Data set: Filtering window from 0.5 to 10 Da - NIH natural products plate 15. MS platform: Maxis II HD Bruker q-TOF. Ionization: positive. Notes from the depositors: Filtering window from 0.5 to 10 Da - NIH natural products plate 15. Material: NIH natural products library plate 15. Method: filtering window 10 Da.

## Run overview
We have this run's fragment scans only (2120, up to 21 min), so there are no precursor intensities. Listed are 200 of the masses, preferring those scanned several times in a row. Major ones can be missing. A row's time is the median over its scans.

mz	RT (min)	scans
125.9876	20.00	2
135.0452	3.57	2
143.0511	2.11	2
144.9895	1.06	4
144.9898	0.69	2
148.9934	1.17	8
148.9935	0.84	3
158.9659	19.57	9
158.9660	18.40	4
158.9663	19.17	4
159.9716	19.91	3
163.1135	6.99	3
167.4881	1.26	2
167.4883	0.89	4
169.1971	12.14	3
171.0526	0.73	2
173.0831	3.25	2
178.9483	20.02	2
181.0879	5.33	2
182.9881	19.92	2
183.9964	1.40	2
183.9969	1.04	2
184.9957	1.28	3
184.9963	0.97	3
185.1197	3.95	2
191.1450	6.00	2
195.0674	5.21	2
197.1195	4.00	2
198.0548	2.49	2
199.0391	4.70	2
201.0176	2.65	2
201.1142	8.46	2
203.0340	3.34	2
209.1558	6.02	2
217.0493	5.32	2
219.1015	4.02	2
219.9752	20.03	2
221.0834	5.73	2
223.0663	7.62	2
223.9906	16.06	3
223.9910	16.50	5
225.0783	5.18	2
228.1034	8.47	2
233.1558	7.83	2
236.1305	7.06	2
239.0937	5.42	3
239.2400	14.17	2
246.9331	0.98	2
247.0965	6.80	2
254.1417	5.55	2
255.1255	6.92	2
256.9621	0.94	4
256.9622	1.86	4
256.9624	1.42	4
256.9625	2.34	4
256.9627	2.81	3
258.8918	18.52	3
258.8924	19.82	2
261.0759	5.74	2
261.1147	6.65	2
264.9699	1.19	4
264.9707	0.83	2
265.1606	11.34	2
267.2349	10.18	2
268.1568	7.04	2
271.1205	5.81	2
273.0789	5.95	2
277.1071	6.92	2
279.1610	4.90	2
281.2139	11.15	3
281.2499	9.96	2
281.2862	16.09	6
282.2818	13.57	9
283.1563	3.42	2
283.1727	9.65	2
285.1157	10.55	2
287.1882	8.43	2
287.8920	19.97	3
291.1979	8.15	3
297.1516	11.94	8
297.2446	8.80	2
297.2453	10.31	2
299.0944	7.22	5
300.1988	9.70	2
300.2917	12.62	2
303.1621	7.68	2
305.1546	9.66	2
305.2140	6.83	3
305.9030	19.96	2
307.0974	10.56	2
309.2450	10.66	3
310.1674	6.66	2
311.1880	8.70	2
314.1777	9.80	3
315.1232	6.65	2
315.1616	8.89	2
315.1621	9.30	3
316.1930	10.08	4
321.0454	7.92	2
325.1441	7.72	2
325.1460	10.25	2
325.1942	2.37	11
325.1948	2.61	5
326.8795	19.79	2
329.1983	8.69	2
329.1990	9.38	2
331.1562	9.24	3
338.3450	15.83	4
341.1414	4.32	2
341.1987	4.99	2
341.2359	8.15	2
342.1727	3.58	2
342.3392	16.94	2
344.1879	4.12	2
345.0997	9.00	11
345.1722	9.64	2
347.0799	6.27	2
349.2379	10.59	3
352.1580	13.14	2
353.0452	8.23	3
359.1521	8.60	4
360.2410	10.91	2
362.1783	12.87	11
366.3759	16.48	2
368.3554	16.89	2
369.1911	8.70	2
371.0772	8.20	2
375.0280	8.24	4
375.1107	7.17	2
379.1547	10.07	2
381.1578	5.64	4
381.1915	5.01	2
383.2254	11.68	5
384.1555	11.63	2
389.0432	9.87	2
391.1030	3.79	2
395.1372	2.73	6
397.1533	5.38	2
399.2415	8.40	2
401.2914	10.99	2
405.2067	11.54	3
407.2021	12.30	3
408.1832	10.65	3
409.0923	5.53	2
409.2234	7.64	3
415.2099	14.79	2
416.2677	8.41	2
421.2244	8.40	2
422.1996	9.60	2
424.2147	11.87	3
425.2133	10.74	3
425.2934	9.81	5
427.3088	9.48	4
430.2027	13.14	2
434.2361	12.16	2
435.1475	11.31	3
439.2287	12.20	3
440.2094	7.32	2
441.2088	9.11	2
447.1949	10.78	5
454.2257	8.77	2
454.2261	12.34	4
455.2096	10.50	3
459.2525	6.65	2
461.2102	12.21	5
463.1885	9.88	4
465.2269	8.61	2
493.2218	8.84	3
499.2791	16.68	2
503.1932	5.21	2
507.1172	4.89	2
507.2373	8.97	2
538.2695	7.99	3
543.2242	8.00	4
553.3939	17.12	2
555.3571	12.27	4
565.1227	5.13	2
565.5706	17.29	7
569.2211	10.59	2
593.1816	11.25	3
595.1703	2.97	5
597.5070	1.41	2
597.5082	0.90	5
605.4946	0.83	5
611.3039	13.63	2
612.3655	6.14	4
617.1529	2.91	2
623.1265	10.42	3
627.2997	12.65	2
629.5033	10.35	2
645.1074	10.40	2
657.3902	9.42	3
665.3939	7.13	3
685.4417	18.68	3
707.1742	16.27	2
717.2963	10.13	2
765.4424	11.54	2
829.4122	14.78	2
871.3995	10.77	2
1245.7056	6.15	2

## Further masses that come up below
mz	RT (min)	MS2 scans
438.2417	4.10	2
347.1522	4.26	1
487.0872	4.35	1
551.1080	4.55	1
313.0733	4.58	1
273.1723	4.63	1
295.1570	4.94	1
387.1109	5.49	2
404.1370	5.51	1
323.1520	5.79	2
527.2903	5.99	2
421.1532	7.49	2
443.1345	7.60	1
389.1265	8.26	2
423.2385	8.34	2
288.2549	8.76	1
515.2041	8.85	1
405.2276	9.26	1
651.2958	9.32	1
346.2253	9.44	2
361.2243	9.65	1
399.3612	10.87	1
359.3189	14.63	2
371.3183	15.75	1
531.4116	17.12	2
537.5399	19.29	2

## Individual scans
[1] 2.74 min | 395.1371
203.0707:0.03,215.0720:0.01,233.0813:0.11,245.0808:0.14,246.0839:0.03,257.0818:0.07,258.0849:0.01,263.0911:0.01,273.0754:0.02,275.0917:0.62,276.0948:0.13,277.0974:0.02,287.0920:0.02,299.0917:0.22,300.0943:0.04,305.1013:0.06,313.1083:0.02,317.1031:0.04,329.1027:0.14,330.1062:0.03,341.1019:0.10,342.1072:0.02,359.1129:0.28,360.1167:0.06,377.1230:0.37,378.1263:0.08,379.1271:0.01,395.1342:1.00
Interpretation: [M+H]+, C19H22O9, c1(=O)cc(CC(C)=O)oc2c(C3OC(CO)C(O)C(O)C3O)c(O)cc(C)c12, aloesin [level 2].
Peaks: 395.1342 C19H23O9+ (precursor) | 377.1230 C19H21O8+ | 359.1129 C19H19O7+ | 341.1019 C19H17O6+ | 329.1027 C18H17O6+ | 317.1031 C17H17O6+ | 313.1083 C18H17O5+ | 305.1013 C16H17O6+ | 299.0917 C17H15O5+ | 287.0920 C16H15O5+ | 275.0917 C15H15O5+ | 273.0754 C15H13O5+ | 263.0911 C14H15O5+ | 257.0818 C15H13O4+ | 245.0808 C14H13O4+ | 233.0813 C13H13O4+ (*c1c(O)cc(C)c2c(=O)cc(CC(C)=O)oc12) | 203.0707 C12H11O3+

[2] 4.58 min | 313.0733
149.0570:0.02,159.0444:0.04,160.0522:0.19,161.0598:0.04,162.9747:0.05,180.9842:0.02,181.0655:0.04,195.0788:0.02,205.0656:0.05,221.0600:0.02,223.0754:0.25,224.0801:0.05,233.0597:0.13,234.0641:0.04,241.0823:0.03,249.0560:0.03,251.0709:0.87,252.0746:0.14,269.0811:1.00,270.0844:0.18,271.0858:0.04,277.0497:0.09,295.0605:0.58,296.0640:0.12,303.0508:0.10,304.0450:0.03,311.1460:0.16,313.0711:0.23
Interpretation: C17H12O6, [M+H]+: 4-(3,4-dihydroxyphenyl)-6,7-dihydroxynaphthalene-2-carboxylic acid or an isomer (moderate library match). c12cc(C(=O)O)cc(-c3ccc(O)c(O)c3)c1cc(O)c(O)c2.
Peaks: 313.0711 C17H13O6+ (precursor) | 295.0605 C17H11O5+ | 277.0497 C17H9O4+ | 269.0811 C16H13O4+ | 251.0709 C16H11O3+ | 249.0560 C16H9O3+ | 233.0597 C16H9O2+ | 223.0754 C15H11O2+ | 221.0600 C15H9O2+ | 205.0656 C15H9O+ | 181.0655 C13H9O+ | 161.0598 C10H9O2+ | 160.0522 C10H8O2+• | 159.0444 C10H7O2+

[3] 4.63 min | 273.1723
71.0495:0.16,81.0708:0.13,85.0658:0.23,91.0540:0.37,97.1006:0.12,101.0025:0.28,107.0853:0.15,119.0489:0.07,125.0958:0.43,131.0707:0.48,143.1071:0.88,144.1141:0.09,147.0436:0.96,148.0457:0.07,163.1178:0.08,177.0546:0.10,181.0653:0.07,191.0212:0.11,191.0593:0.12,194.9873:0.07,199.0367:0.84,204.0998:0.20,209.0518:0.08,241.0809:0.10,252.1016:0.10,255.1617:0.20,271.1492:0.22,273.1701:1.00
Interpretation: [M+H]+ of C14H24O5; best candidate, uncertain: CC(=O)C=CCCC(C)OC1OC(C)C(O)CC1O.
Chance of each structure for C14H24O5 [M+H]+: CC(=O)C=CCCC(C)OC1OC(C)C(O)CC1O (0.62) | none of these (0.38)
Peaks: 273.1701 C14H25O5+ (precursor) | 147.0436 C9H7O2+ | 143.1071 C8H15O2+ | 131.0707 C6H11O3+ | 125.0958 C8H13O+ | 119.0489 C8H7O+ | 107.0853 C8H11+ | 97.1006 C7H13+ | 91.0540 C7H7+ | 85.0658 C5H9O+ | 81.0708 C6H9+ | 71.0495 C4H7O+

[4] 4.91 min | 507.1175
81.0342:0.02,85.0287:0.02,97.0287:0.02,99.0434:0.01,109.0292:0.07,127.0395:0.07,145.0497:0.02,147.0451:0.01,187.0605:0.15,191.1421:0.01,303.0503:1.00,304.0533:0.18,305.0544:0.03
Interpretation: Quercetin-3-O-glucosyl-6''-acetate, C23H22O13, [M+H]+, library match (level 2). SMILES CC(=O)OCC1OC(Oc2c(-c3ccc(O)c(O)c3)oc3cc(O)cc(O)c3c2=O)C(O)C(O)C1O No standard was run, so an isomer is possible.
Peaks: 303.0503 C15H11O7+ | 187.0605 C8H11O5+ | 145.0497 C6H9O4+ | 127.0395 C6H7O3+ | 109.0292 C6H5O2+ | 99.0434 C5H7O2+ | 97.0287 C5H5O2+ | 85.0287 C4H5O2+ | 81.0342 C5H5O+

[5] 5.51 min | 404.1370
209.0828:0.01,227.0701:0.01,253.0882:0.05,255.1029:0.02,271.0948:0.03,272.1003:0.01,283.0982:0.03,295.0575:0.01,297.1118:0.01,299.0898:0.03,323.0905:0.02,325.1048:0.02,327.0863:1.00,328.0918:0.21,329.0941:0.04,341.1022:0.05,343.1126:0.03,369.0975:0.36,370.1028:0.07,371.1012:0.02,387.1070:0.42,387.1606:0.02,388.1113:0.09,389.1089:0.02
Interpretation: [M+NH4]+ of C20H18O8; best candidate, uncertain: COc1cc(C2=CC(=O)OC2CC(=O)O)c(OC)c(O)c1-c1ccc(O)cc1.
Chance of each structure for C20H18O8 [M+NH4]+: COc1cc(C2=CC(=O)OC2CC(=O)O)c(OC)c(O)c1-c1ccc(O)cc1 (0.54) | Terphenolide, COc1cc(-c2ccc(O)cc2)c(OC)c(O)c1C1=CC(=O)OC1CC(=O)O (0.15) | Diferulic acid, COc1cc(C=CC(=O)O)cc(-c2cc(C=CC(=O)O)cc(OC)c2O)c1O (0.04) | none of these (0.27)
Peaks: 387.1070 C20H19O8+ | 369.0975 C20H17O7+ | 341.1022 C19H17O6+ | 327.0863 C18H15O6+

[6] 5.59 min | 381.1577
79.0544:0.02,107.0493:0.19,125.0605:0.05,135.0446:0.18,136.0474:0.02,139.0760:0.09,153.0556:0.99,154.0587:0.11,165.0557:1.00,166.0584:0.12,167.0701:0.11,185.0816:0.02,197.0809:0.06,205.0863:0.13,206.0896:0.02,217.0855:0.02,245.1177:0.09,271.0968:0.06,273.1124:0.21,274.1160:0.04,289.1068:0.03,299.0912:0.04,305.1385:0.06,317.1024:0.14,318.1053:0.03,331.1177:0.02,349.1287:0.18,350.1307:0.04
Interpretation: methyl 4-(4,6-dihydroxy-5-methoxy-2,5-dimethyl-3-oxocyclohexen-1-yl)oxy-2-hydroxy-3,6-dimethylbenzoate, C19H24O8, [M+H]+, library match (level 2). SMILES COC(=O)c1c(C)cc(OC2=C(C)C(=O)C(O)C(C)(OC)C2O)c(C)c1O Alternative with the same formula: methyl 2-(4,5-dihydroxy-6-methoxy-3,6-dimethyl-2-oxocyclohex-3-en-1-yl)oxy-4-hydroxy-3,6-dimethylbenzoate (COC(=O)c1c(C)cc(O)c(C)c1OC1C(=O)C(C)=C(O)C(O)C1(C)OC).
Peaks: 349.1287 C18H21O7+ | 331.1177 C18H19O6+ | 317.1024 C17H17O6+ | 305.1385 C17H21O5+ | 299.0912 C17H15O5+ | 289.1068 C16H17O5+ | 273.1124 C16H17O4+ | 271.0968 C16H15O4+ | 245.1177 C15H17O3+ | 217.0855 C13H13O3+ | 205.0863 C12H13O3+ | 197.0809 C10H13O4+ | 185.0816 C9H13O4+ | 167.0701 C9H11O3+ | 165.0557 C9H9O3+ | 153.0556 C8H9O3+ | 139.0760 C8H11O2+ | 135.0446 C8H7O2+ | 125.0605 C7H9O2+ | 107.0493 C7H7O+

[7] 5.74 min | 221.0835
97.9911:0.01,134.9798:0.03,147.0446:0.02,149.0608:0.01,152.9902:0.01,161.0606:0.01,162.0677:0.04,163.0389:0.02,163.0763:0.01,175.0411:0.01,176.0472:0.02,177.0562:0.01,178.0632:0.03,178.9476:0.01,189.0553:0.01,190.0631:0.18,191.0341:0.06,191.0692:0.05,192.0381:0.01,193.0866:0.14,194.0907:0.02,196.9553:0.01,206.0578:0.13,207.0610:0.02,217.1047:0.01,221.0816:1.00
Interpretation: [M+H-H2O]+ of C12H14O5; best candidate, uncertain: 3,4,5-Trimethoxycinnamic acid, COc1cc(C=CC(=O)O)cc(OC)c1OC.
Chance of each structure for C12H14O5 [M+H-H2O]+: 3,4,5-Trimethoxycinnamic acid, COc1cc(C=CC(=O)O)cc(OC)c1OC (0.64) | (4,5,6-trimethoxy-1-benzofuran-2-yl)methanol, COc1cc2oc(CO)cc2c(OC)c1OC (0.04) | 3-(2,3,6-trimethoxyphenyl)prop-2-enoic acid, COc1ccc(OC)c(OC)c1C=CC(=O)O (0.03) | none of these (0.29)
Peaks: 221.0816 C12H13O4+ (precursor) | 206.0578 C11H10O4+• | 193.0866 C11H13O3+ | 191.0341 C10H7O4+ | 190.0631 C11H10O3+• | 189.0553 C11H9O3+ | 178.0632 C10H10O3+• | 163.0763 C10H11O2+ | 163.0389 C9H7O3+ | 162.0677 C10H10O2+• | 161.0606 C10H9O2+ | 149.0608 C9H9O2+ | 147.0446 C9H7O2+

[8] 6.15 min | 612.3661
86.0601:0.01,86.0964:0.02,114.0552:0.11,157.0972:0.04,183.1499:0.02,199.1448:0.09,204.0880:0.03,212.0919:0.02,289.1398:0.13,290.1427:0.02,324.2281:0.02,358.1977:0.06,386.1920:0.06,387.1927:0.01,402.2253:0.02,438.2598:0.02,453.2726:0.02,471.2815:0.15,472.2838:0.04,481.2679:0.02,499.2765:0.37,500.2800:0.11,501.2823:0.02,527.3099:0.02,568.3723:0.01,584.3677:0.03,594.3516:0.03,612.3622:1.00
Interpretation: Tentative: Destruxin Ed1 (C29H49N5O9, [M+H]+), CCC(C)C1NC(=O)C2CCCN2C(=O)C(CC(O)CO)OC(=O)CCNC(=O)C(C)N(C)C(=O)C(C(C)C)N(C)C1=O, or a close isomer.
Peaks: 612.3622 C29H50N5O9+ (precursor) | 594.3516 C29H48N5O8+ | 584.3677 C28H50N5O8+ | 568.3723 C28H50N5O7+ | 527.3099 C25H43N4O8+ | 499.2765 C23H39N4O8+ | 481.2679 C23H37N4O7+ | 471.2815 C22H39N4O7+ | 453.2726 C22H37N4O6+ | 438.2598 C22H36N3O6+ | 386.1920 C17H28N3O7+ | 358.1977 C16H28N3O6+ | 289.1398 C12H21N2O6+ | 212.0919 C10H14NO4+ | 199.1448 C10H19N2O2+ | 183.1499 C10H19N2O+ | 157.0972 C7H13N2O2+ | 114.0552 C5H8NO2+ | 86.0964 C5H12N+

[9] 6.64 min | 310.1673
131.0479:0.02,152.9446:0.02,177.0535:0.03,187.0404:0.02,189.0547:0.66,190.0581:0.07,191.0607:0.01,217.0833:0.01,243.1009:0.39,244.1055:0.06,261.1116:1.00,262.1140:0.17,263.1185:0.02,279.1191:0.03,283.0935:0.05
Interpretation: Tentatively COc1ccc2ccc(=O)oc2c1CC(O)C(C)(C)OC or a related isomer (C16H20O5, [M+NH4]+).
Chance of each structure for C16H20O5 [M+NH4]+: COc1ccc2ccc(=O)oc2c1CC(O)C(C)(C)OC (0.33) | none of these (0.67)
Peaks: 261.1116 C15H17O4+ | 243.1009 C15H15O3+

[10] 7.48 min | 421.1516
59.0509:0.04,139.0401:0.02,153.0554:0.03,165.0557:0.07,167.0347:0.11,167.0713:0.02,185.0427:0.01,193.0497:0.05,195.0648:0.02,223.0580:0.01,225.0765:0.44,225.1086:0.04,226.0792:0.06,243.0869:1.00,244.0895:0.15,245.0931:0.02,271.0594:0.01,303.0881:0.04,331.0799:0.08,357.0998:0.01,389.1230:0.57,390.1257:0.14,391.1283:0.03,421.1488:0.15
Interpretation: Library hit: methyl 3,5-dimethoxy-2-[5-methoxy-6-(2-methoxypropyl)-4-oxopyran-3-carbonyl]benzoate; C21H24O9; [M+H]+; COC(=O)c1cc(OC)cc(OC)c1C(=O)c1coc(CC(C)OC)c(OC)c1=O.
Peaks: 421.1488 C21H25O9+ (precursor) | 389.1230 C20H21O8+ | 303.0881 C16H15O6+ | 271.0594 C15H11O5+ | 243.0869 C11H15O6+ | 225.0765 C11H13O5+ | 195.0648 C10H11O4+ | 193.0497 C10H9O4+ | 167.0713 C9H11O3+ | 167.0347 C8H7O4+ | 165.0557 C9H9O3+ | 153.0554 C8H9O3+ | 139.0401 C7H7O3+

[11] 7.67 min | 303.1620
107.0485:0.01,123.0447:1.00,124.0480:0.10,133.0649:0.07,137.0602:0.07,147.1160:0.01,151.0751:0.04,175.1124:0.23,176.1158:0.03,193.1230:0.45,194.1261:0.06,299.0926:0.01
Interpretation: Neutral formula C18H22O4 ([M+H]+); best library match Nordihydroguaiaretic acid, SMILES CC(Cc1ccc(O)c(O)c1)C(C)Cc1ccc(O)c(O)c1.
Peaks: 193.1230 C12H17O2+ (*CC(C)C(C)Cc1ccc(O)c(O)c1) | 175.1124 C12H15O+ | 151.0751 C9H11O2+ (*C(C)Cc1ccc(O)c(O)c1) | 137.0602 C8H9O2+ | 133.0649 C9H9O+ | 123.0447 C7H7O2+ (*Cc1ccc(O)c(O)c1) | 107.0485 C7H7O+ hydroxybenzyl

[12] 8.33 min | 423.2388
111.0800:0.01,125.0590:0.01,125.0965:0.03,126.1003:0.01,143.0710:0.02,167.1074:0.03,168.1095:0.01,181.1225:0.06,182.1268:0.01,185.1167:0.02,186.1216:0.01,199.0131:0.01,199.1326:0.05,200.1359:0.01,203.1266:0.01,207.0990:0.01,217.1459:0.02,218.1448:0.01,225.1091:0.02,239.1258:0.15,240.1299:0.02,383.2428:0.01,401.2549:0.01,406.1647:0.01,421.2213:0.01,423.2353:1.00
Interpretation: [M+Na]+ of C21H36O7; best candidate, uncertain: Bonactin, CCC(O)CC1CCC(C(C)C(=O)OC(C)CC2CCC(C(C)C(=O)O)O2)O1.
Chance of each structure for C21H36O7 [M+Na]+: Bonactin, CCC(O)CC1CCC(C(C)C(=O)OC(C)CC2CCC(C(C)C(=O)O)O2)O1 (0.54) | Feigrisolide C, CCC(O)CC1CCC(O)C(C)C(=O)OC(C)CC2CCC(O2)C(C)C(=O)O1 (0.19) | homononactyl nonactate, CCC(CC1CCC(C(C)C(=O)O)O1)OC(=O)C(C)C1CCC(CC(C)O)O1 (0.07) | none of these (0.20)
Peaks: 423.2353 C21H36NaO7+ (precursor) | 239.1258 C11H20NaO4+ | 225.1091 C10H18NaO4+ | 207.0990 C10H16NaO3+ | 199.1326 C11H19O3+ | 185.1167 C10H17O3+ | 181.1225 C11H17O2+ | 167.1074 C10H15O2+ | 143.0710 C7H11O3+ | 125.0965 C8H13O+ | 111.0800 C7H11O+

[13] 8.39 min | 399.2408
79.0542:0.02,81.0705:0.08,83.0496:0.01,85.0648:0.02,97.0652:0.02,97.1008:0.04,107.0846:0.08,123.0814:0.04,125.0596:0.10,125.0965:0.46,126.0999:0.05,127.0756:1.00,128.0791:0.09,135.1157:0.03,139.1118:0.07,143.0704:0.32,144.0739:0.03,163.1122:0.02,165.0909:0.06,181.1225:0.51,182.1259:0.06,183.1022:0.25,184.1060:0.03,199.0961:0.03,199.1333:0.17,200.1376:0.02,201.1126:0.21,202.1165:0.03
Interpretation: 2-[5-[2-[2-[5-(2-oxopropyl)oxolan-2-yl]propanoyloxy]butyl]oxolan-2-yl]propanoic acid, C21H34O7, [M+H]+, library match (level 2). SMILES CCC(CC1CCC(C(C)C(=O)O)O1)OC(=O)C(C)C1CCC(CC(C)=O)O1.
Peaks: 201.1126 C10H17O4+ (*OC(=O)C(C)C1CCC(CC(C)=O)O1) | 199.1333 C11H19O3+ (*C(CC)CC1CCC(C(C)C(=O)O)O1) | 183.1022 C10H15O3+ (*C(=O)C(C)C1CCC(CC(C)=O)O1) | 181.1225 C11H17O2+ | 165.0909 C10H13O2+ | 163.1122 C11H15O+ | 143.0704 C7H11O3+ (*C1CCC(C(C)C(=O)O)O1) | 139.1118 C9H15O+ | 127.0756 C7H11O2+ (*C1CCC(CC(C)=O)O1) | 125.0965 C8H13O+ | 125.0596 C7H9O2+ | 123.0814 C8H11O+ | 97.1008 C7H13+ | 97.0652 C6H9O+ | 85.0648 C5H9O+ | 83.0496 C5H7O+ | 81.0705 C6H9+ | 79.0542 C6H7+

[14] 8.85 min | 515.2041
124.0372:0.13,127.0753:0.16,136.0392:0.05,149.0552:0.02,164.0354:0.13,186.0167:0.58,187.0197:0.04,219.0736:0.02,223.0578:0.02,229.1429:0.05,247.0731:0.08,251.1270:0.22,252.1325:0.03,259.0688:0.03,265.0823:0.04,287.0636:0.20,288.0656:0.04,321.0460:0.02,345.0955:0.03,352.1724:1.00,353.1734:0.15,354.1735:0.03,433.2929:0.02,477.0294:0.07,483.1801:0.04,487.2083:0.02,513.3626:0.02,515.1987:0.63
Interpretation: [M+Na]+ of C24H32N2O9. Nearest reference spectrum 2-ethyl-4-[(Z)-2-[(3-formamido-2-hydroxybenzoyl)amino]but-2-enoyl]oxy-3-(2-methylbutanoyloxy)pentanoic acid, CCC(=NC(=O)c1cccc(NC=O)c1O)C(=O)OC(C)C(OC(=O)C(C)CC)C(CC)C(=O)O; the fit is partial, so an isomer is as likely.
Peaks: 515.1987 C24H32N2NaO9+ (precursor) | 352.1724 C16H27NNaO6+ | 287.0636 C12H12N2NaO5+ | 186.0167 C8H5NNaO3+ | 127.0753 C7H11O2+ | 124.0372 C4H7NNaO2+

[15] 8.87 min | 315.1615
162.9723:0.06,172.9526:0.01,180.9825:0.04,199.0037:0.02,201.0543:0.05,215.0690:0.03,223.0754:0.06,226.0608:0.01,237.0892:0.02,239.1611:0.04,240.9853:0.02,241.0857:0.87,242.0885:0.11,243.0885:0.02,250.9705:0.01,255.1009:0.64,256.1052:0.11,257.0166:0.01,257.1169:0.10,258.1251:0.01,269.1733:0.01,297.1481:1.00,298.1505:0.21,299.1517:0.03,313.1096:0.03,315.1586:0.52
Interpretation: [M+H]+ of C19H22O4; best candidate, uncertain: C=CC(C)(C)c1cc2cc3c(cc2oc1=O)OC(C(C)(C)O)C3.
Chance of each structure for C19H22O4 [M+H]+: C=CC(C)(C)c1cc2cc3c(cc2oc1=O)OC(C(C)(C)O)C3 (0.55) | C=CC(C)(C)c1cc2ccc3c(c2oc1=O)CC(C(C)(C)O)O3 (0.05) | none of these (0.40)
Peaks: 315.1586 C19H23O4+ (precursor) | 297.1481 C19H21O3+ | 257.1169 C16H17O3+ | 255.1009 C16H15O3+ | 241.0857 C15H13O3+ | 201.0543 C12H9O3+

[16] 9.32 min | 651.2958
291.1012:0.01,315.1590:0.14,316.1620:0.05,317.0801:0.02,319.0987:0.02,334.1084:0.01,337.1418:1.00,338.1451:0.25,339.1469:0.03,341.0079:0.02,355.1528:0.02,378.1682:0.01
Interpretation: [2M+Na]+ of C19H22O4; best candidate, uncertain: C=CC(C)(C)c1cc2cc3c(cc2oc1=O)OC(C(C)(C)O)C3. This ion alone may not settle the call.
Peaks: 337.1418 C19H22NaO4+

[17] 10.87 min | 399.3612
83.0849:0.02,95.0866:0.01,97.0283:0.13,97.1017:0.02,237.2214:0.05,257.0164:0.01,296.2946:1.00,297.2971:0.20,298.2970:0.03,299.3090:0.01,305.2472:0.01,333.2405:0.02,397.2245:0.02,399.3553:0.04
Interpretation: [M+H]+ of C23H46N2O3; probably pendecamaine, CCCCCCCCCCCCCCCC(=O)NCCC[N+](C)(C)CC(=O)[O-] or a near isomer.
Peaks: 399.3553 C23H47N2O3+ (precursor) | 296.2946 C19H38NO+ | 237.2214 C16H29O+ | 97.0283 C5H5O2+

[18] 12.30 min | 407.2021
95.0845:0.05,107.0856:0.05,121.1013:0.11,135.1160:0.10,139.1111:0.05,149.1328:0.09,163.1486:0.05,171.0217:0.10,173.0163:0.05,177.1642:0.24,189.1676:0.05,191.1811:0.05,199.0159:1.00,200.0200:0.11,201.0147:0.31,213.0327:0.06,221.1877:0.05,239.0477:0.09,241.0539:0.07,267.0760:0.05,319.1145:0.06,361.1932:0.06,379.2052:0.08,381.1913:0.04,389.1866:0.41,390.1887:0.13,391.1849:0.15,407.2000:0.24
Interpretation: Tentatively Ilicicolin C, CC(=CCc1c(O)c(Cl)c(C)c(C=O)c1O)CCC1(C)C(C)CCC(=O)C1C or a related isomer (C23H31ClO4, [M+H]+). Class: Organooxygen compounds.
Chance of each structure for C23H31ClO4 [M+H]+: Ilicicolin C, CC(=CCc1c(O)c(Cl)c(C)c(C=O)c1O)CCC1(C)C(C)CCC(=O)C1C (0.20) | LL-Z1272alpha epoxide, CC(=CCc1c(O)c(Cl)c(C)c(C=O)c1O)CCC=C(C)CCC1OC1(C)C (0.14) | C=C1CCC(O)C(C)(C)C1CCC(C)=CCc1c(O)c(Cl)c(C)c(C=O)c1O (0.10) | CC(=CCc1c(O)c(Cl)c(C)c(C=O)c1O)CCC1(C)CCC(C)C(=O)C1C (0.09) | none of these (0.47)
Peaks: 407.2000 C23H32ClO4+ (precursor) | 389.1866 C23H30ClO3+ | 379.2052 C22H32ClO3+ | 361.1932 C22H30ClO2+ | 239.0477 C12H12ClO3+ | 213.0327 C10H10ClO3+ | 199.0159 C9H8ClO3+ | 177.1642 C13H21+ | 173.0163 C11H6Cl+ | 171.0217 C8H8ClO2+ | 163.1486 C12H19+ | 149.1328 C11H17+ | 139.1111 C9H15O+ | 121.1013 C9H13+ | 107.0856 C8H11+

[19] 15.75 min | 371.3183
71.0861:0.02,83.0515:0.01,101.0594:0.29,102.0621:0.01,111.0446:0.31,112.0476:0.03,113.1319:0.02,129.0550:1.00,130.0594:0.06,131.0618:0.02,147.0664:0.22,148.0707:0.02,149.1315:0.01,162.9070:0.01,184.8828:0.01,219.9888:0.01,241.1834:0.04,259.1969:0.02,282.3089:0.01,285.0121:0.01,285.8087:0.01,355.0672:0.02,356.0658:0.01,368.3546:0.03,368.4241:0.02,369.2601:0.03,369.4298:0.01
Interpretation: [M+H]+ of C22H42O4, probably Di(2-ethylhexyl) adipate, CCCCC(CC)COC(=O)CCCCC(=O)OCC(CC)CCCC. Class: Fatty Acyls. This scan alone may not settle the call.
Chance of each structure for C22H42O4 [M+H]+: Di(2-ethylhexyl) adipate, CCCCC(CC)COC(=O)CCCCC(=O)OCC(CC)CCCC (0.81) | none of these (0.19)
Peaks: 147.0664 C6H11O4+ | 129.0550 C6H9O3+ | 111.0446 C6H7O2+ | 101.0594 C5H9O2+

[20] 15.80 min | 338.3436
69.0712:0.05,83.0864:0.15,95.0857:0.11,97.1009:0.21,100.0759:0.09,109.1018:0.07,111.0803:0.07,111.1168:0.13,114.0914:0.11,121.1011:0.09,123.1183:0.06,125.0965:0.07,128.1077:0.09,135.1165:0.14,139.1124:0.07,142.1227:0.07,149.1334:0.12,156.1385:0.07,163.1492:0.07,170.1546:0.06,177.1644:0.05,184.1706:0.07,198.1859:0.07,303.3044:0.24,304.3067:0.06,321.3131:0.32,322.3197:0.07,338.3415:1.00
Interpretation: FA 22:1 amide, C22H43NO, [M+H]+ (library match).
Peaks: 338.3415 C22H44NO+ (precursor) | 303.3044 C22H39+ | 198.1859 C12H24NO+ | 184.1706 C11H22NO+ | 177.1644 C13H21+ | 170.1546 C10H20NO+ | 163.1492 C12H19+ | 156.1385 C9H18NO+ | 149.1334 C11H17+ | 142.1227 C8H16NO+ | 139.1124 C9H15O+ | 135.1165 C10H15+ | 128.1077 C7H14NO+ | 125.0965 C8H13O+ | 121.1011 C9H13+ | 114.0914 C6H12NO+ | 111.1168 C8H15+ | 111.0803 C7H11O+ | 109.1018 C8H13+ | 100.0759 C5H10NO+ | 97.1009 C7H13+ | 95.0857 C7H11+ | 83.0864 C6H11+

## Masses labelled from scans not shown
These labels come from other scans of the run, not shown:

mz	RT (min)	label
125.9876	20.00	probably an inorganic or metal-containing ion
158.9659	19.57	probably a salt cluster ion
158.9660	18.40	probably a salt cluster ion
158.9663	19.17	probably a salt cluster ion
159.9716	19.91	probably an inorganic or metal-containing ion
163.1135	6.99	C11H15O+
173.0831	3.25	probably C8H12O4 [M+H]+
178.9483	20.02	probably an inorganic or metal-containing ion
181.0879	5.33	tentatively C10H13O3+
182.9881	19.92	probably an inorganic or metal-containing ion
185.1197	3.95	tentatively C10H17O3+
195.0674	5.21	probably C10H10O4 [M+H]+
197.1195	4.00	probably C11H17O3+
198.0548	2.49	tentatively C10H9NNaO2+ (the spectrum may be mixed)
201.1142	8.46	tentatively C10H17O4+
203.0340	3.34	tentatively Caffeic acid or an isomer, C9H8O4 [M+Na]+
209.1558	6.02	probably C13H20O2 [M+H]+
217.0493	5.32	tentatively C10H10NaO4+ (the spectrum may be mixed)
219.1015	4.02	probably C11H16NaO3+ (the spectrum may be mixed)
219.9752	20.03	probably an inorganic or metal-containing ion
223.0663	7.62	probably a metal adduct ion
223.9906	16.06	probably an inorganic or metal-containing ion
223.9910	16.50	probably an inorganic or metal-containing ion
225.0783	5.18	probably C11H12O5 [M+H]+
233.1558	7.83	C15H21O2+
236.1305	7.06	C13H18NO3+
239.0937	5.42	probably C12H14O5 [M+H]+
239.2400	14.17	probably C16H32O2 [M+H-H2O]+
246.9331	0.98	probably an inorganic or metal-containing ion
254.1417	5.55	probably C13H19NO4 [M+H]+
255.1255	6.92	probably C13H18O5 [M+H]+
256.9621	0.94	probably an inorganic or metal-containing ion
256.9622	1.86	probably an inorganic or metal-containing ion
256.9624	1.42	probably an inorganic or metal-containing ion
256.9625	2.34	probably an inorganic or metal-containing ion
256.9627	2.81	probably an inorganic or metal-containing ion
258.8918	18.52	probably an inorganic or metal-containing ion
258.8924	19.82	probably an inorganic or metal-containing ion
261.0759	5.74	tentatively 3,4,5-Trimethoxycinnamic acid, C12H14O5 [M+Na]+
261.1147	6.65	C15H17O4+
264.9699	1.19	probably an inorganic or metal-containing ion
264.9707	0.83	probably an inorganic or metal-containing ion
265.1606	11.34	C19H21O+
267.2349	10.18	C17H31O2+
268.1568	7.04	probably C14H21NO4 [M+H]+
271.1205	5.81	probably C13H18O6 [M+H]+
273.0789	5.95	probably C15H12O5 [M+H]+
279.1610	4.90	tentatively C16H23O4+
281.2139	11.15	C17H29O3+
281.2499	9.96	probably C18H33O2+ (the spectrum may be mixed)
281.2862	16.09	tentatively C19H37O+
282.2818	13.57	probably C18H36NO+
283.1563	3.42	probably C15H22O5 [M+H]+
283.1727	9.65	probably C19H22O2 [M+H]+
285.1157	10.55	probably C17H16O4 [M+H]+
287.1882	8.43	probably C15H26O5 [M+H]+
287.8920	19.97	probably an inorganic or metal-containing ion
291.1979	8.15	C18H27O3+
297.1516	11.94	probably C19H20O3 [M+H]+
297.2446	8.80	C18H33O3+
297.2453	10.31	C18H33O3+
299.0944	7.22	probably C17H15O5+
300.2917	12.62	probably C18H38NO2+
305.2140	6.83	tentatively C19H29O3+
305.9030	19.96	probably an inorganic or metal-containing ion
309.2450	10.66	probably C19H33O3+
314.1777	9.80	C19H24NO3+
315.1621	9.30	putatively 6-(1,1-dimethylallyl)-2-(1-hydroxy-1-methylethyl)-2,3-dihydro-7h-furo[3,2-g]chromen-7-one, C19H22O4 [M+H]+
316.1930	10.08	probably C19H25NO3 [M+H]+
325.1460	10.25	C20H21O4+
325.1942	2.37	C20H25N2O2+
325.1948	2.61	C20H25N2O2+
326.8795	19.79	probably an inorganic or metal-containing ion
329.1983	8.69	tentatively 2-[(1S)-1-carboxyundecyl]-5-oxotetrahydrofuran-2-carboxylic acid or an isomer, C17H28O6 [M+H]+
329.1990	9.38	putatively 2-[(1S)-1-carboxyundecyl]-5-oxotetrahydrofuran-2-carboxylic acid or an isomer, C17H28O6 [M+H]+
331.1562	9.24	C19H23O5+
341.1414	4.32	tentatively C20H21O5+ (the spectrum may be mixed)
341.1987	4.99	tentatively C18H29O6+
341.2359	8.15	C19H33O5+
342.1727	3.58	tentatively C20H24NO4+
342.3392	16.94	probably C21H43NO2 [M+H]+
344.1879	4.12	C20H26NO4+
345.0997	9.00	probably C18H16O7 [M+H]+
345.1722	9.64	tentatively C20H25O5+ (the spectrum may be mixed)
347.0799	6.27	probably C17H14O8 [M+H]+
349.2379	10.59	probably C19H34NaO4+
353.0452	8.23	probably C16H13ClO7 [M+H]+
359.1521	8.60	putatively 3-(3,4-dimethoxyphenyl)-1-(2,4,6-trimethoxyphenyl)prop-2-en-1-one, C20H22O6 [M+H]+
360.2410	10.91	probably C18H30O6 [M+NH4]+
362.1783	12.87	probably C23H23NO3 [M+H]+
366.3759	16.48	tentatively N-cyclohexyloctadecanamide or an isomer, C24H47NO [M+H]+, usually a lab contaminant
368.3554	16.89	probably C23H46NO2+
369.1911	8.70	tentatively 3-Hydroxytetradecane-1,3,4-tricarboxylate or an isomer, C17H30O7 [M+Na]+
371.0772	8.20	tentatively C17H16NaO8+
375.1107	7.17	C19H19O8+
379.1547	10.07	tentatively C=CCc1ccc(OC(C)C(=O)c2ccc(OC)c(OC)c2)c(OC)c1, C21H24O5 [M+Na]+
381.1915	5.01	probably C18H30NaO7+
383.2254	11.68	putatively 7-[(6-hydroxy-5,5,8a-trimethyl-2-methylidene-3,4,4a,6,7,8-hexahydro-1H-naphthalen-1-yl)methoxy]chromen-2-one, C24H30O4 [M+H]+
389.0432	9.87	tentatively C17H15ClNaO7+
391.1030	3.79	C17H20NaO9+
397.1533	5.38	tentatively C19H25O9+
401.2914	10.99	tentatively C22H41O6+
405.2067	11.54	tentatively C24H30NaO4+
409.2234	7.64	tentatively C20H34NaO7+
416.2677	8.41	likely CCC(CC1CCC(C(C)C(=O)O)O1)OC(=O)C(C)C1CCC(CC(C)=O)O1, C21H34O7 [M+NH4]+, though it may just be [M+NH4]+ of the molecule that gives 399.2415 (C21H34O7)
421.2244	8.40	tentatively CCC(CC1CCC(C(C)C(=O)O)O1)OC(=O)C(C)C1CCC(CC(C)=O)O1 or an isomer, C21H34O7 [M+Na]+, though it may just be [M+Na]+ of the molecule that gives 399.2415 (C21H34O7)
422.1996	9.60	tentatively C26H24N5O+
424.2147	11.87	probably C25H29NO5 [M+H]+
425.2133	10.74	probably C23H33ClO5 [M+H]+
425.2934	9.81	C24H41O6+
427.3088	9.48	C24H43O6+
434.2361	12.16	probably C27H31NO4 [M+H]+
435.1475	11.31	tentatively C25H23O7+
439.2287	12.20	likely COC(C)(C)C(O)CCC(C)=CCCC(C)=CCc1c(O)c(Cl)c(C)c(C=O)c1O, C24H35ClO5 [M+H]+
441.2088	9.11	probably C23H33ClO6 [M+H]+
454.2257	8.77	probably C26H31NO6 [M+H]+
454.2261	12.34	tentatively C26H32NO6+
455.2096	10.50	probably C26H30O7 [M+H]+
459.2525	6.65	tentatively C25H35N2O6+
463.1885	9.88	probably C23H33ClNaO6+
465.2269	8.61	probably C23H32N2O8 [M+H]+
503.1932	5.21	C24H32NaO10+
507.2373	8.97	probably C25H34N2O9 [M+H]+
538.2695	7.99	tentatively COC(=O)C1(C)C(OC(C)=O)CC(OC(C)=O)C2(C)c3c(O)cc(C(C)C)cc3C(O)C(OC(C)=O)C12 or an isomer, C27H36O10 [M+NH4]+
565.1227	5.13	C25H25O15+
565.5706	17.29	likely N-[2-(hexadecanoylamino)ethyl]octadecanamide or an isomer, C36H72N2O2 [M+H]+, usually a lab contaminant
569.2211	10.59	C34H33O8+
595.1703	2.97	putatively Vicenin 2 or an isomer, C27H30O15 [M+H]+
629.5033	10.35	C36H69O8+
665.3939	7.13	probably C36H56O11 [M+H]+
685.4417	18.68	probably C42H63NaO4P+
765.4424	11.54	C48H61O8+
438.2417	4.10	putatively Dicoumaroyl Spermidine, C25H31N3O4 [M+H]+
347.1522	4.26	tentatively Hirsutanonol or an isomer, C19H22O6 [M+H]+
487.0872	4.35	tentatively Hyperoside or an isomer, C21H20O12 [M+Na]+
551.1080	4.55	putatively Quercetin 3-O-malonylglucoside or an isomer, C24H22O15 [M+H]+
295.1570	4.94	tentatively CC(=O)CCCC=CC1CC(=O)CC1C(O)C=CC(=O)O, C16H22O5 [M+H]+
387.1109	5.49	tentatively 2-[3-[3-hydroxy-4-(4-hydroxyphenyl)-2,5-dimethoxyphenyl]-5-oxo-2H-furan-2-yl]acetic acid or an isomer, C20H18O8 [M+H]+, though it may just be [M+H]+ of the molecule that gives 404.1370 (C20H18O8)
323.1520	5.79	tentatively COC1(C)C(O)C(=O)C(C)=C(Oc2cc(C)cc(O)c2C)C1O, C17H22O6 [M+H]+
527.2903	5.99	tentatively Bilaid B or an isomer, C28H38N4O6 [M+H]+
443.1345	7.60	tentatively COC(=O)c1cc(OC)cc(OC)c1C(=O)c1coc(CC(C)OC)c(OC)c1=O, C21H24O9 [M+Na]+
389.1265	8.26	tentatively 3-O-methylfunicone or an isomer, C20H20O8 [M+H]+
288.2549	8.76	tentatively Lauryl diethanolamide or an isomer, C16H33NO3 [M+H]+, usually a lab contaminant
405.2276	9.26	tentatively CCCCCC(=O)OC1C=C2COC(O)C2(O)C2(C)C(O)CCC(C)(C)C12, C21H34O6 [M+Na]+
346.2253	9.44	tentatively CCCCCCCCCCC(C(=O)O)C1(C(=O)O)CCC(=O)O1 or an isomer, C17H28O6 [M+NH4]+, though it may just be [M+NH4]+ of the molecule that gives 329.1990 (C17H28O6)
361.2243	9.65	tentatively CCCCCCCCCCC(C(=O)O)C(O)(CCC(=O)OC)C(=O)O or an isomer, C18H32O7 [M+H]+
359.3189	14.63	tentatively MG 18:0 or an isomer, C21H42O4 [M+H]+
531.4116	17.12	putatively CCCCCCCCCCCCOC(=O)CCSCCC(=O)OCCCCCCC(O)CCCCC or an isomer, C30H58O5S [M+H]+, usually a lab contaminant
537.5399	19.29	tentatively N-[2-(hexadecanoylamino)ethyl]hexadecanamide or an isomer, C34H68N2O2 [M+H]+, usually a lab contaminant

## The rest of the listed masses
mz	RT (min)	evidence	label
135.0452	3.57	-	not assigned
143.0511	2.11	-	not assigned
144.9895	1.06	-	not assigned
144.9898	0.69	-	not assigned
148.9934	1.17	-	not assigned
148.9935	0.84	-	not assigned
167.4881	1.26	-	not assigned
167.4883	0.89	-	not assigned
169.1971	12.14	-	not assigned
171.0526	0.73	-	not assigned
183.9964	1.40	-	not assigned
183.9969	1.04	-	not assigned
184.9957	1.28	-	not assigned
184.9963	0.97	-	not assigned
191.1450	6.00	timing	probably [M+H-H2O]+ of the molecule that gives 209.1558 (C13H20O2)
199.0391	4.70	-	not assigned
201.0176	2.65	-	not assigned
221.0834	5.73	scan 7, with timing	probably [M+H-H2O]+ of the molecule that gives 261.0759 (tentatively 3,4,5-Trimethoxycinnamic acid)
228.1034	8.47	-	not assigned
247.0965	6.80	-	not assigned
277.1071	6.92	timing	probably [M+Na]+ of the molecule that gives 255.1255 (C13H18O5)
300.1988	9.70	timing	probably [M+NH4]+ of the molecule that gives 283.1727 (C19H22O2)
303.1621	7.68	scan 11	putatively Nordihydroguaiaretic acid, C18H22O4 [M+H]+
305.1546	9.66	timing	probably [M+Na]+ of the molecule that gives 283.1727 (C19H22O2)
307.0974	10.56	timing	probably [M+Na]+ of the molecule that gives 285.1157 (C17H16O4)
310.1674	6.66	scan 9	tentatively COc1ccc2ccc(=O)oc2c1CC(O)C(C)(C)OC or an isomer, C16H20O5 [M+NH4]+
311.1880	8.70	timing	probably [M+H-H2O]+ of the molecule that gives 329.1983 (C17H28O6)
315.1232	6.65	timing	probably [M+Na]+ of the molecule that gives 310.1674 (tentatively COc1ccc2ccc(=O)oc2c1CC(O)C(C)(C)OC or an isomer)
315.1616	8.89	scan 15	tentatively C=CC(C)(C)c1cc2cc3c(cc2oc1=O)OC(C(C)(C)O)C3, C19H22O4 [M+H]+
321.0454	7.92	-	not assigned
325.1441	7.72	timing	probably [M+Na]+ of the molecule that gives 303.1621 (putatively Nordihydroguaiaretic acid)
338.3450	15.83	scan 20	putatively FA 22:1 amide, C22H43NO [M+H]+, usually a lab contaminant
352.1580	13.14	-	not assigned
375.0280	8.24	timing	probably [M+Na]+ of the molecule that gives 353.0452 (C16H13ClO7)
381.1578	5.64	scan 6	putatively methyl 4-(4,6-dihydroxy-5-methoxy-2,5-dimethyl-3-oxocyclohexen-1-yl)oxy-2-hydroxy-3,6-dimethylbenzoate or an isomer, C19H24O8 [M+H]+
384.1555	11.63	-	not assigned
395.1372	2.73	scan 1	putatively aloesin, C19H22O9 [M+H]+
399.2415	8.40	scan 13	putatively 2-[5-[2-[2-[5-(2-oxopropyl)oxolan-2-yl]propanoyloxy]butyl]oxolan-2-yl]propanoic acid, C21H34O7 [M+H]+
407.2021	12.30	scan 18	tentatively Ilicicolin C or an isomer, C23H31ClO4 [M+H]+
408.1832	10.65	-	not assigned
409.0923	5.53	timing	probably [M+Na]+ of the molecule that gives 404.1370 (C20H18O8)
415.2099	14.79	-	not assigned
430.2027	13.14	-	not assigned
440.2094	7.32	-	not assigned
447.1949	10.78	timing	probably [M+Na]+ of the molecule that gives 425.2133 (C23H33ClO5)
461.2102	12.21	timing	probably [M+Na]+ of the molecule that gives 439.2287 (C24H35ClO5)
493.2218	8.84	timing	probably [M+H]+ of the molecule that gives 515.2041 (C24H32N2O9)
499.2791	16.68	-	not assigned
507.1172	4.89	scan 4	putatively Quercetin-3-O-glucosyl-6''-acetate or an isomer, C23H22O13 [M+H]+
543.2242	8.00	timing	probably [M+Na]+ of the molecule that gives 538.2695 (C27H36O10)
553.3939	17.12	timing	probably [M+Na]+ of the molecule that gives 531.4116 (putatively CCCCCCCCCCCCOC(=O)CCSCCC(=O)OCCCCCCC(O)CCCCC or an isomer), usually a lab contaminant
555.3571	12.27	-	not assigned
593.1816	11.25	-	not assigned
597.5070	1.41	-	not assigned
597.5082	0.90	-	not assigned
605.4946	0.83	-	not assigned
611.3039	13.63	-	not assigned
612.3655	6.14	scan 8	tentatively Destruxin Ed1 or an isomer, C29H49N5O9 [M+H]+
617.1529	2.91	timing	probably [M+Na]+ of the molecule that gives 595.1703 (putatively Vicenin 2 or an isomer)
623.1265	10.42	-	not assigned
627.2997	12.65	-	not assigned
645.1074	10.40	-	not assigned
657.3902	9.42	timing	probably [2M+H]+ of the molecule that gives 329.1990 (C17H28O6)
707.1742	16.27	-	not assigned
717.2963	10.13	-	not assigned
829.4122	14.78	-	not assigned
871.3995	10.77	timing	probably [2M+Na]+ of the molecule that gives 425.2133 (C23H33ClO5)
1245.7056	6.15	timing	probably [2M+Na]+ of the molecule that gives 612.3655 (tentatively Destruxin Ed1 or an isomer)
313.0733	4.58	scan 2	tentatively 4-(3,4-dihydroxyphenyl)-6,7-dihydroxynaphthalene-2-carboxylic acid or an isomer, C17H12O6 [M+H]+
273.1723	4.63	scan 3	tentatively CC(=O)C=CCCC(C)OC1OC(C)C(O)CC1O, C14H24O5 [M+H]+
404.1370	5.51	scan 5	tentatively COc1cc(C2=CC(=O)OC2CC(=O)O)c(OC)c(O)c1-c1ccc(O)cc1, C20H18O8 [M+NH4]+
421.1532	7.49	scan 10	putatively methyl 3,5-dimethoxy-2-[5-methoxy-6-(2-methoxypropyl)-4-oxopyran-3-carbonyl]benzoate, C21H24O9 [M+H]+
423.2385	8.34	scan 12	tentatively Bonactin, C21H36O7 [M+Na]+
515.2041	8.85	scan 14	tentatively 2-ethyl-4-[(Z)-2-[(3-formamido-2-hydroxybenzoyl)amino]but-2-enoyl]oxy-3-(2-methylbutanoyloxy)pentanoic acid or an isomer, C24H32N2O9 [M+Na]+
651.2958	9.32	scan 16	tentatively C=CC(C)(C)c1cc2cc3c(cc2oc1=O)OC(C(C)(C)O)C3, C19H22O4 [2M+Na]+
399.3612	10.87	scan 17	likely pendecamaine or an isomer, C23H46N2O3 [M+H]+, usually a lab contaminant
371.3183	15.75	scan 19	likely Di(2-ethylhexyl) adipate, C22H42O4 [M+H]+, usually a lab contaminant

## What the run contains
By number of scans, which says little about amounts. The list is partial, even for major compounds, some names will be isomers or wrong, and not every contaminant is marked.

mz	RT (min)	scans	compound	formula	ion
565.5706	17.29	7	likely N-[2-(hexadecanoylamino)ethyl]octadecanamide or an isomer, usually a lab contaminant	C36H72N2O2	[M+H]+
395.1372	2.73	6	putatively aloesin	C19H22O9	[M+H]+
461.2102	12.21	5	likely COC(C)(C)C(O)CCC(C)=CCCC(C)=CCc1c(O)c(Cl)c(C)c(C=O)c1O	C24H35ClO5	probably [M+Na]+
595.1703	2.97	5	putatively Vicenin 2 or an isomer	C27H30O15	[M+H]+
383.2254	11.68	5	putatively 7-[(6-hydroxy-5,5,8a-trimethyl-2-methylidene-3,4,4a,6,7,8-hexahydro-1H-naphthalen-1-yl)methoxy]chromen-2-one	C24H30O4	[M+H]+
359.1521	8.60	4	putatively 3-(3,4-dimethoxyphenyl)-1-(2,4,6-trimethoxyphenyl)prop-2-en-1-one	C20H22O6	[M+H]+
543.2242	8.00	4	tentatively COC(=O)C1(C)C(OC(C)=O)CC(OC(C)=O)C2(C)c3c(O)cc(C(C)C)cc3C(O)C(OC(C)=O)C12 or an isomer	C27H36O10	probably [M+Na]+
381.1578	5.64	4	putatively methyl 4-(4,6-dihydroxy-5-methoxy-2,5-dimethyl-3-oxocyclohexen-1-yl)oxy-2-hydroxy-3,6-dimethylbenzoate or an isomer	C19H24O8	[M+H]+
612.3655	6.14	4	tentatively Destruxin Ed1 or an isomer	C29H49N5O9	[M+H]+
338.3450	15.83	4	putatively FA 22:1 amide, usually a lab contaminant	C22H43NO	[M+H]+
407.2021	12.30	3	tentatively Ilicicolin C or an isomer	C23H31ClO4	[M+H]+
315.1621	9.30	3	putatively 6-(1,1-dimethylallyl)-2-(1-hydroxy-1-methylethyl)-2,3-dihydro-7h-furo[3,2-g]chromen-7-one	C19H22O4	[M+H]+
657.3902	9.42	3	putatively 2-[(1S)-1-carboxyundecyl]-5-oxotetrahydrofuran-2-carboxylic acid or an isomer	C17H28O6	probably [2M+H]+
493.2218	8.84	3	tentatively 2-ethyl-4-[(Z)-2-[(3-formamido-2-hydroxybenzoyl)amino]but-2-enoyl]oxy-3-(2-methylbutanoyloxy)pentanoic acid or an isomer	C24H32N2O9	probably [M+H]+
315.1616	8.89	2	tentatively C=CC(C)(C)c1cc2cc3c(cc2oc1=O)OC(C(C)(C)O)C3	C19H22O4	[M+H]+
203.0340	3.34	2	tentatively Caffeic acid or an isomer	C9H8O4	[M+Na]+
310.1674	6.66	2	tentatively COc1ccc2ccc(=O)oc2c1CC(O)C(C)(C)OC or an isomer	C16H20O5	[M+NH4]+
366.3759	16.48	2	tentatively N-cyclohexyloctadecanamide or an isomer, usually a lab contaminant	C24H47NO	[M+H]+
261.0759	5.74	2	tentatively 3,4,5-Trimethoxycinnamic acid	C12H14O5	[M+Na]+
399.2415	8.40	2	putatively 2-[5-[2-[2-[5-(2-oxopropyl)oxolan-2-yl]propanoyloxy]butyl]oxolan-2-yl]propanoic acid	C21H34O7	[M+H]+
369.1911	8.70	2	tentatively 3-Hydroxytetradecane-1,3,4-tricarboxylate or an isomer	C17H30O7	[M+Na]+
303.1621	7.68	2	putatively Nordihydroguaiaretic acid	C18H22O4	[M+H]+
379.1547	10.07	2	tentatively C=CCc1ccc(OC(C)C(=O)c2ccc(OC)c(OC)c2)c(OC)c1	C21H24O5	[M+Na]+
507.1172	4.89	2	putatively Quercetin-3-O-glucosyl-6''-acetate or an isomer	C23H22O13	[M+H]+
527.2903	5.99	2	tentatively Bilaid B or an isomer	C28H38N4O6	[M+H]+
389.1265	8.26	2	tentatively 3-O-methylfunicone or an isomer	C20H20O8	[M+H]+
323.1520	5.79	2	tentatively COC1(C)C(O)C(=O)C(C)=C(Oc2cc(C)cc(O)c2C)C1O	C17H22O6	[M+H]+
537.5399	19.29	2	tentatively N-[2-(hexadecanoylamino)ethyl]hexadecanamide or an isomer, usually a lab contaminant	C34H68N2O2	[M+H]+
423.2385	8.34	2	tentatively Bonactin	C21H36O7	[M+Na]+
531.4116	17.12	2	putatively CCCCCCCCCCCCOC(=O)CCSCCC(=O)OCCCCCCC(O)CCCCC or an isomer, usually a lab contaminant	C30H58O5S	[M+H]+
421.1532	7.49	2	putatively methyl 3,5-dimethoxy-2-[5-methoxy-6-(2-methoxypropyl)-4-oxopyran-3-carbonyl]benzoate	C21H24O9	[M+H]+
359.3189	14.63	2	tentatively MG 18:0 or an isomer	C21H42O4	[M+H]+
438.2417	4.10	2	putatively Dicoumaroyl Spermidine	C25H31N3O4	[M+H]+
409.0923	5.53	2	tentatively COc1cc(C2=CC(=O)OC2CC(=O)O)c(OC)c(O)c1-c1ccc(O)cc1	C20H18O8	probably [M+Na]+
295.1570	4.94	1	tentatively CC(=O)CCCC=CC1CC(=O)CC1C(O)C=CC(=O)O	C16H22O5	[M+H]+
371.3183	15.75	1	likely Di(2-ethylhexyl) adipate, usually a lab contaminant	C22H42O4	[M+H]+
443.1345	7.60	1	tentatively COC(=O)c1cc(OC)cc(OC)c1C(=O)c1coc(CC(C)OC)c(OC)c1=O	C21H24O9	[M+Na]+
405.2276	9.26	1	tentatively CCCCCC(=O)OC1C=C2COC(O)C2(O)C2(C)C(O)CCC(C)(C)C12	C21H34O6	[M+Na]+
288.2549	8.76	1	tentatively Lauryl diethanolamide or an isomer, usually a lab contaminant	C16H33NO3	[M+H]+
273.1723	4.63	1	tentatively CC(=O)C=CCCC(C)OC1OC(C)C(O)CC1O	C14H24O5	[M+H]+
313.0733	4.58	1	tentatively 4-(3,4-dihydroxyphenyl)-6,7-dihydroxynaphthalene-2-carboxylic acid or an isomer	C17H12O6	[M+H]+
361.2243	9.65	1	tentatively CCCCCCCCCCC(C(=O)O)C(O)(CCC(=O)OC)C(=O)O or an isomer	C18H32O7	[M+H]+
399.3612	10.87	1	likely pendecamaine or an isomer, usually a lab contaminant	C23H46N2O3	[M+H]+
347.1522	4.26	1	tentatively Hirsutanonol or an isomer	C19H22O6	[M+H]+
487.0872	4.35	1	tentatively Hyperoside or an isomer	C21H20O12	[M+Na]+
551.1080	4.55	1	putatively Quercetin 3-O-malonylglucoside or an isomer	C24H22O15	[M+H]+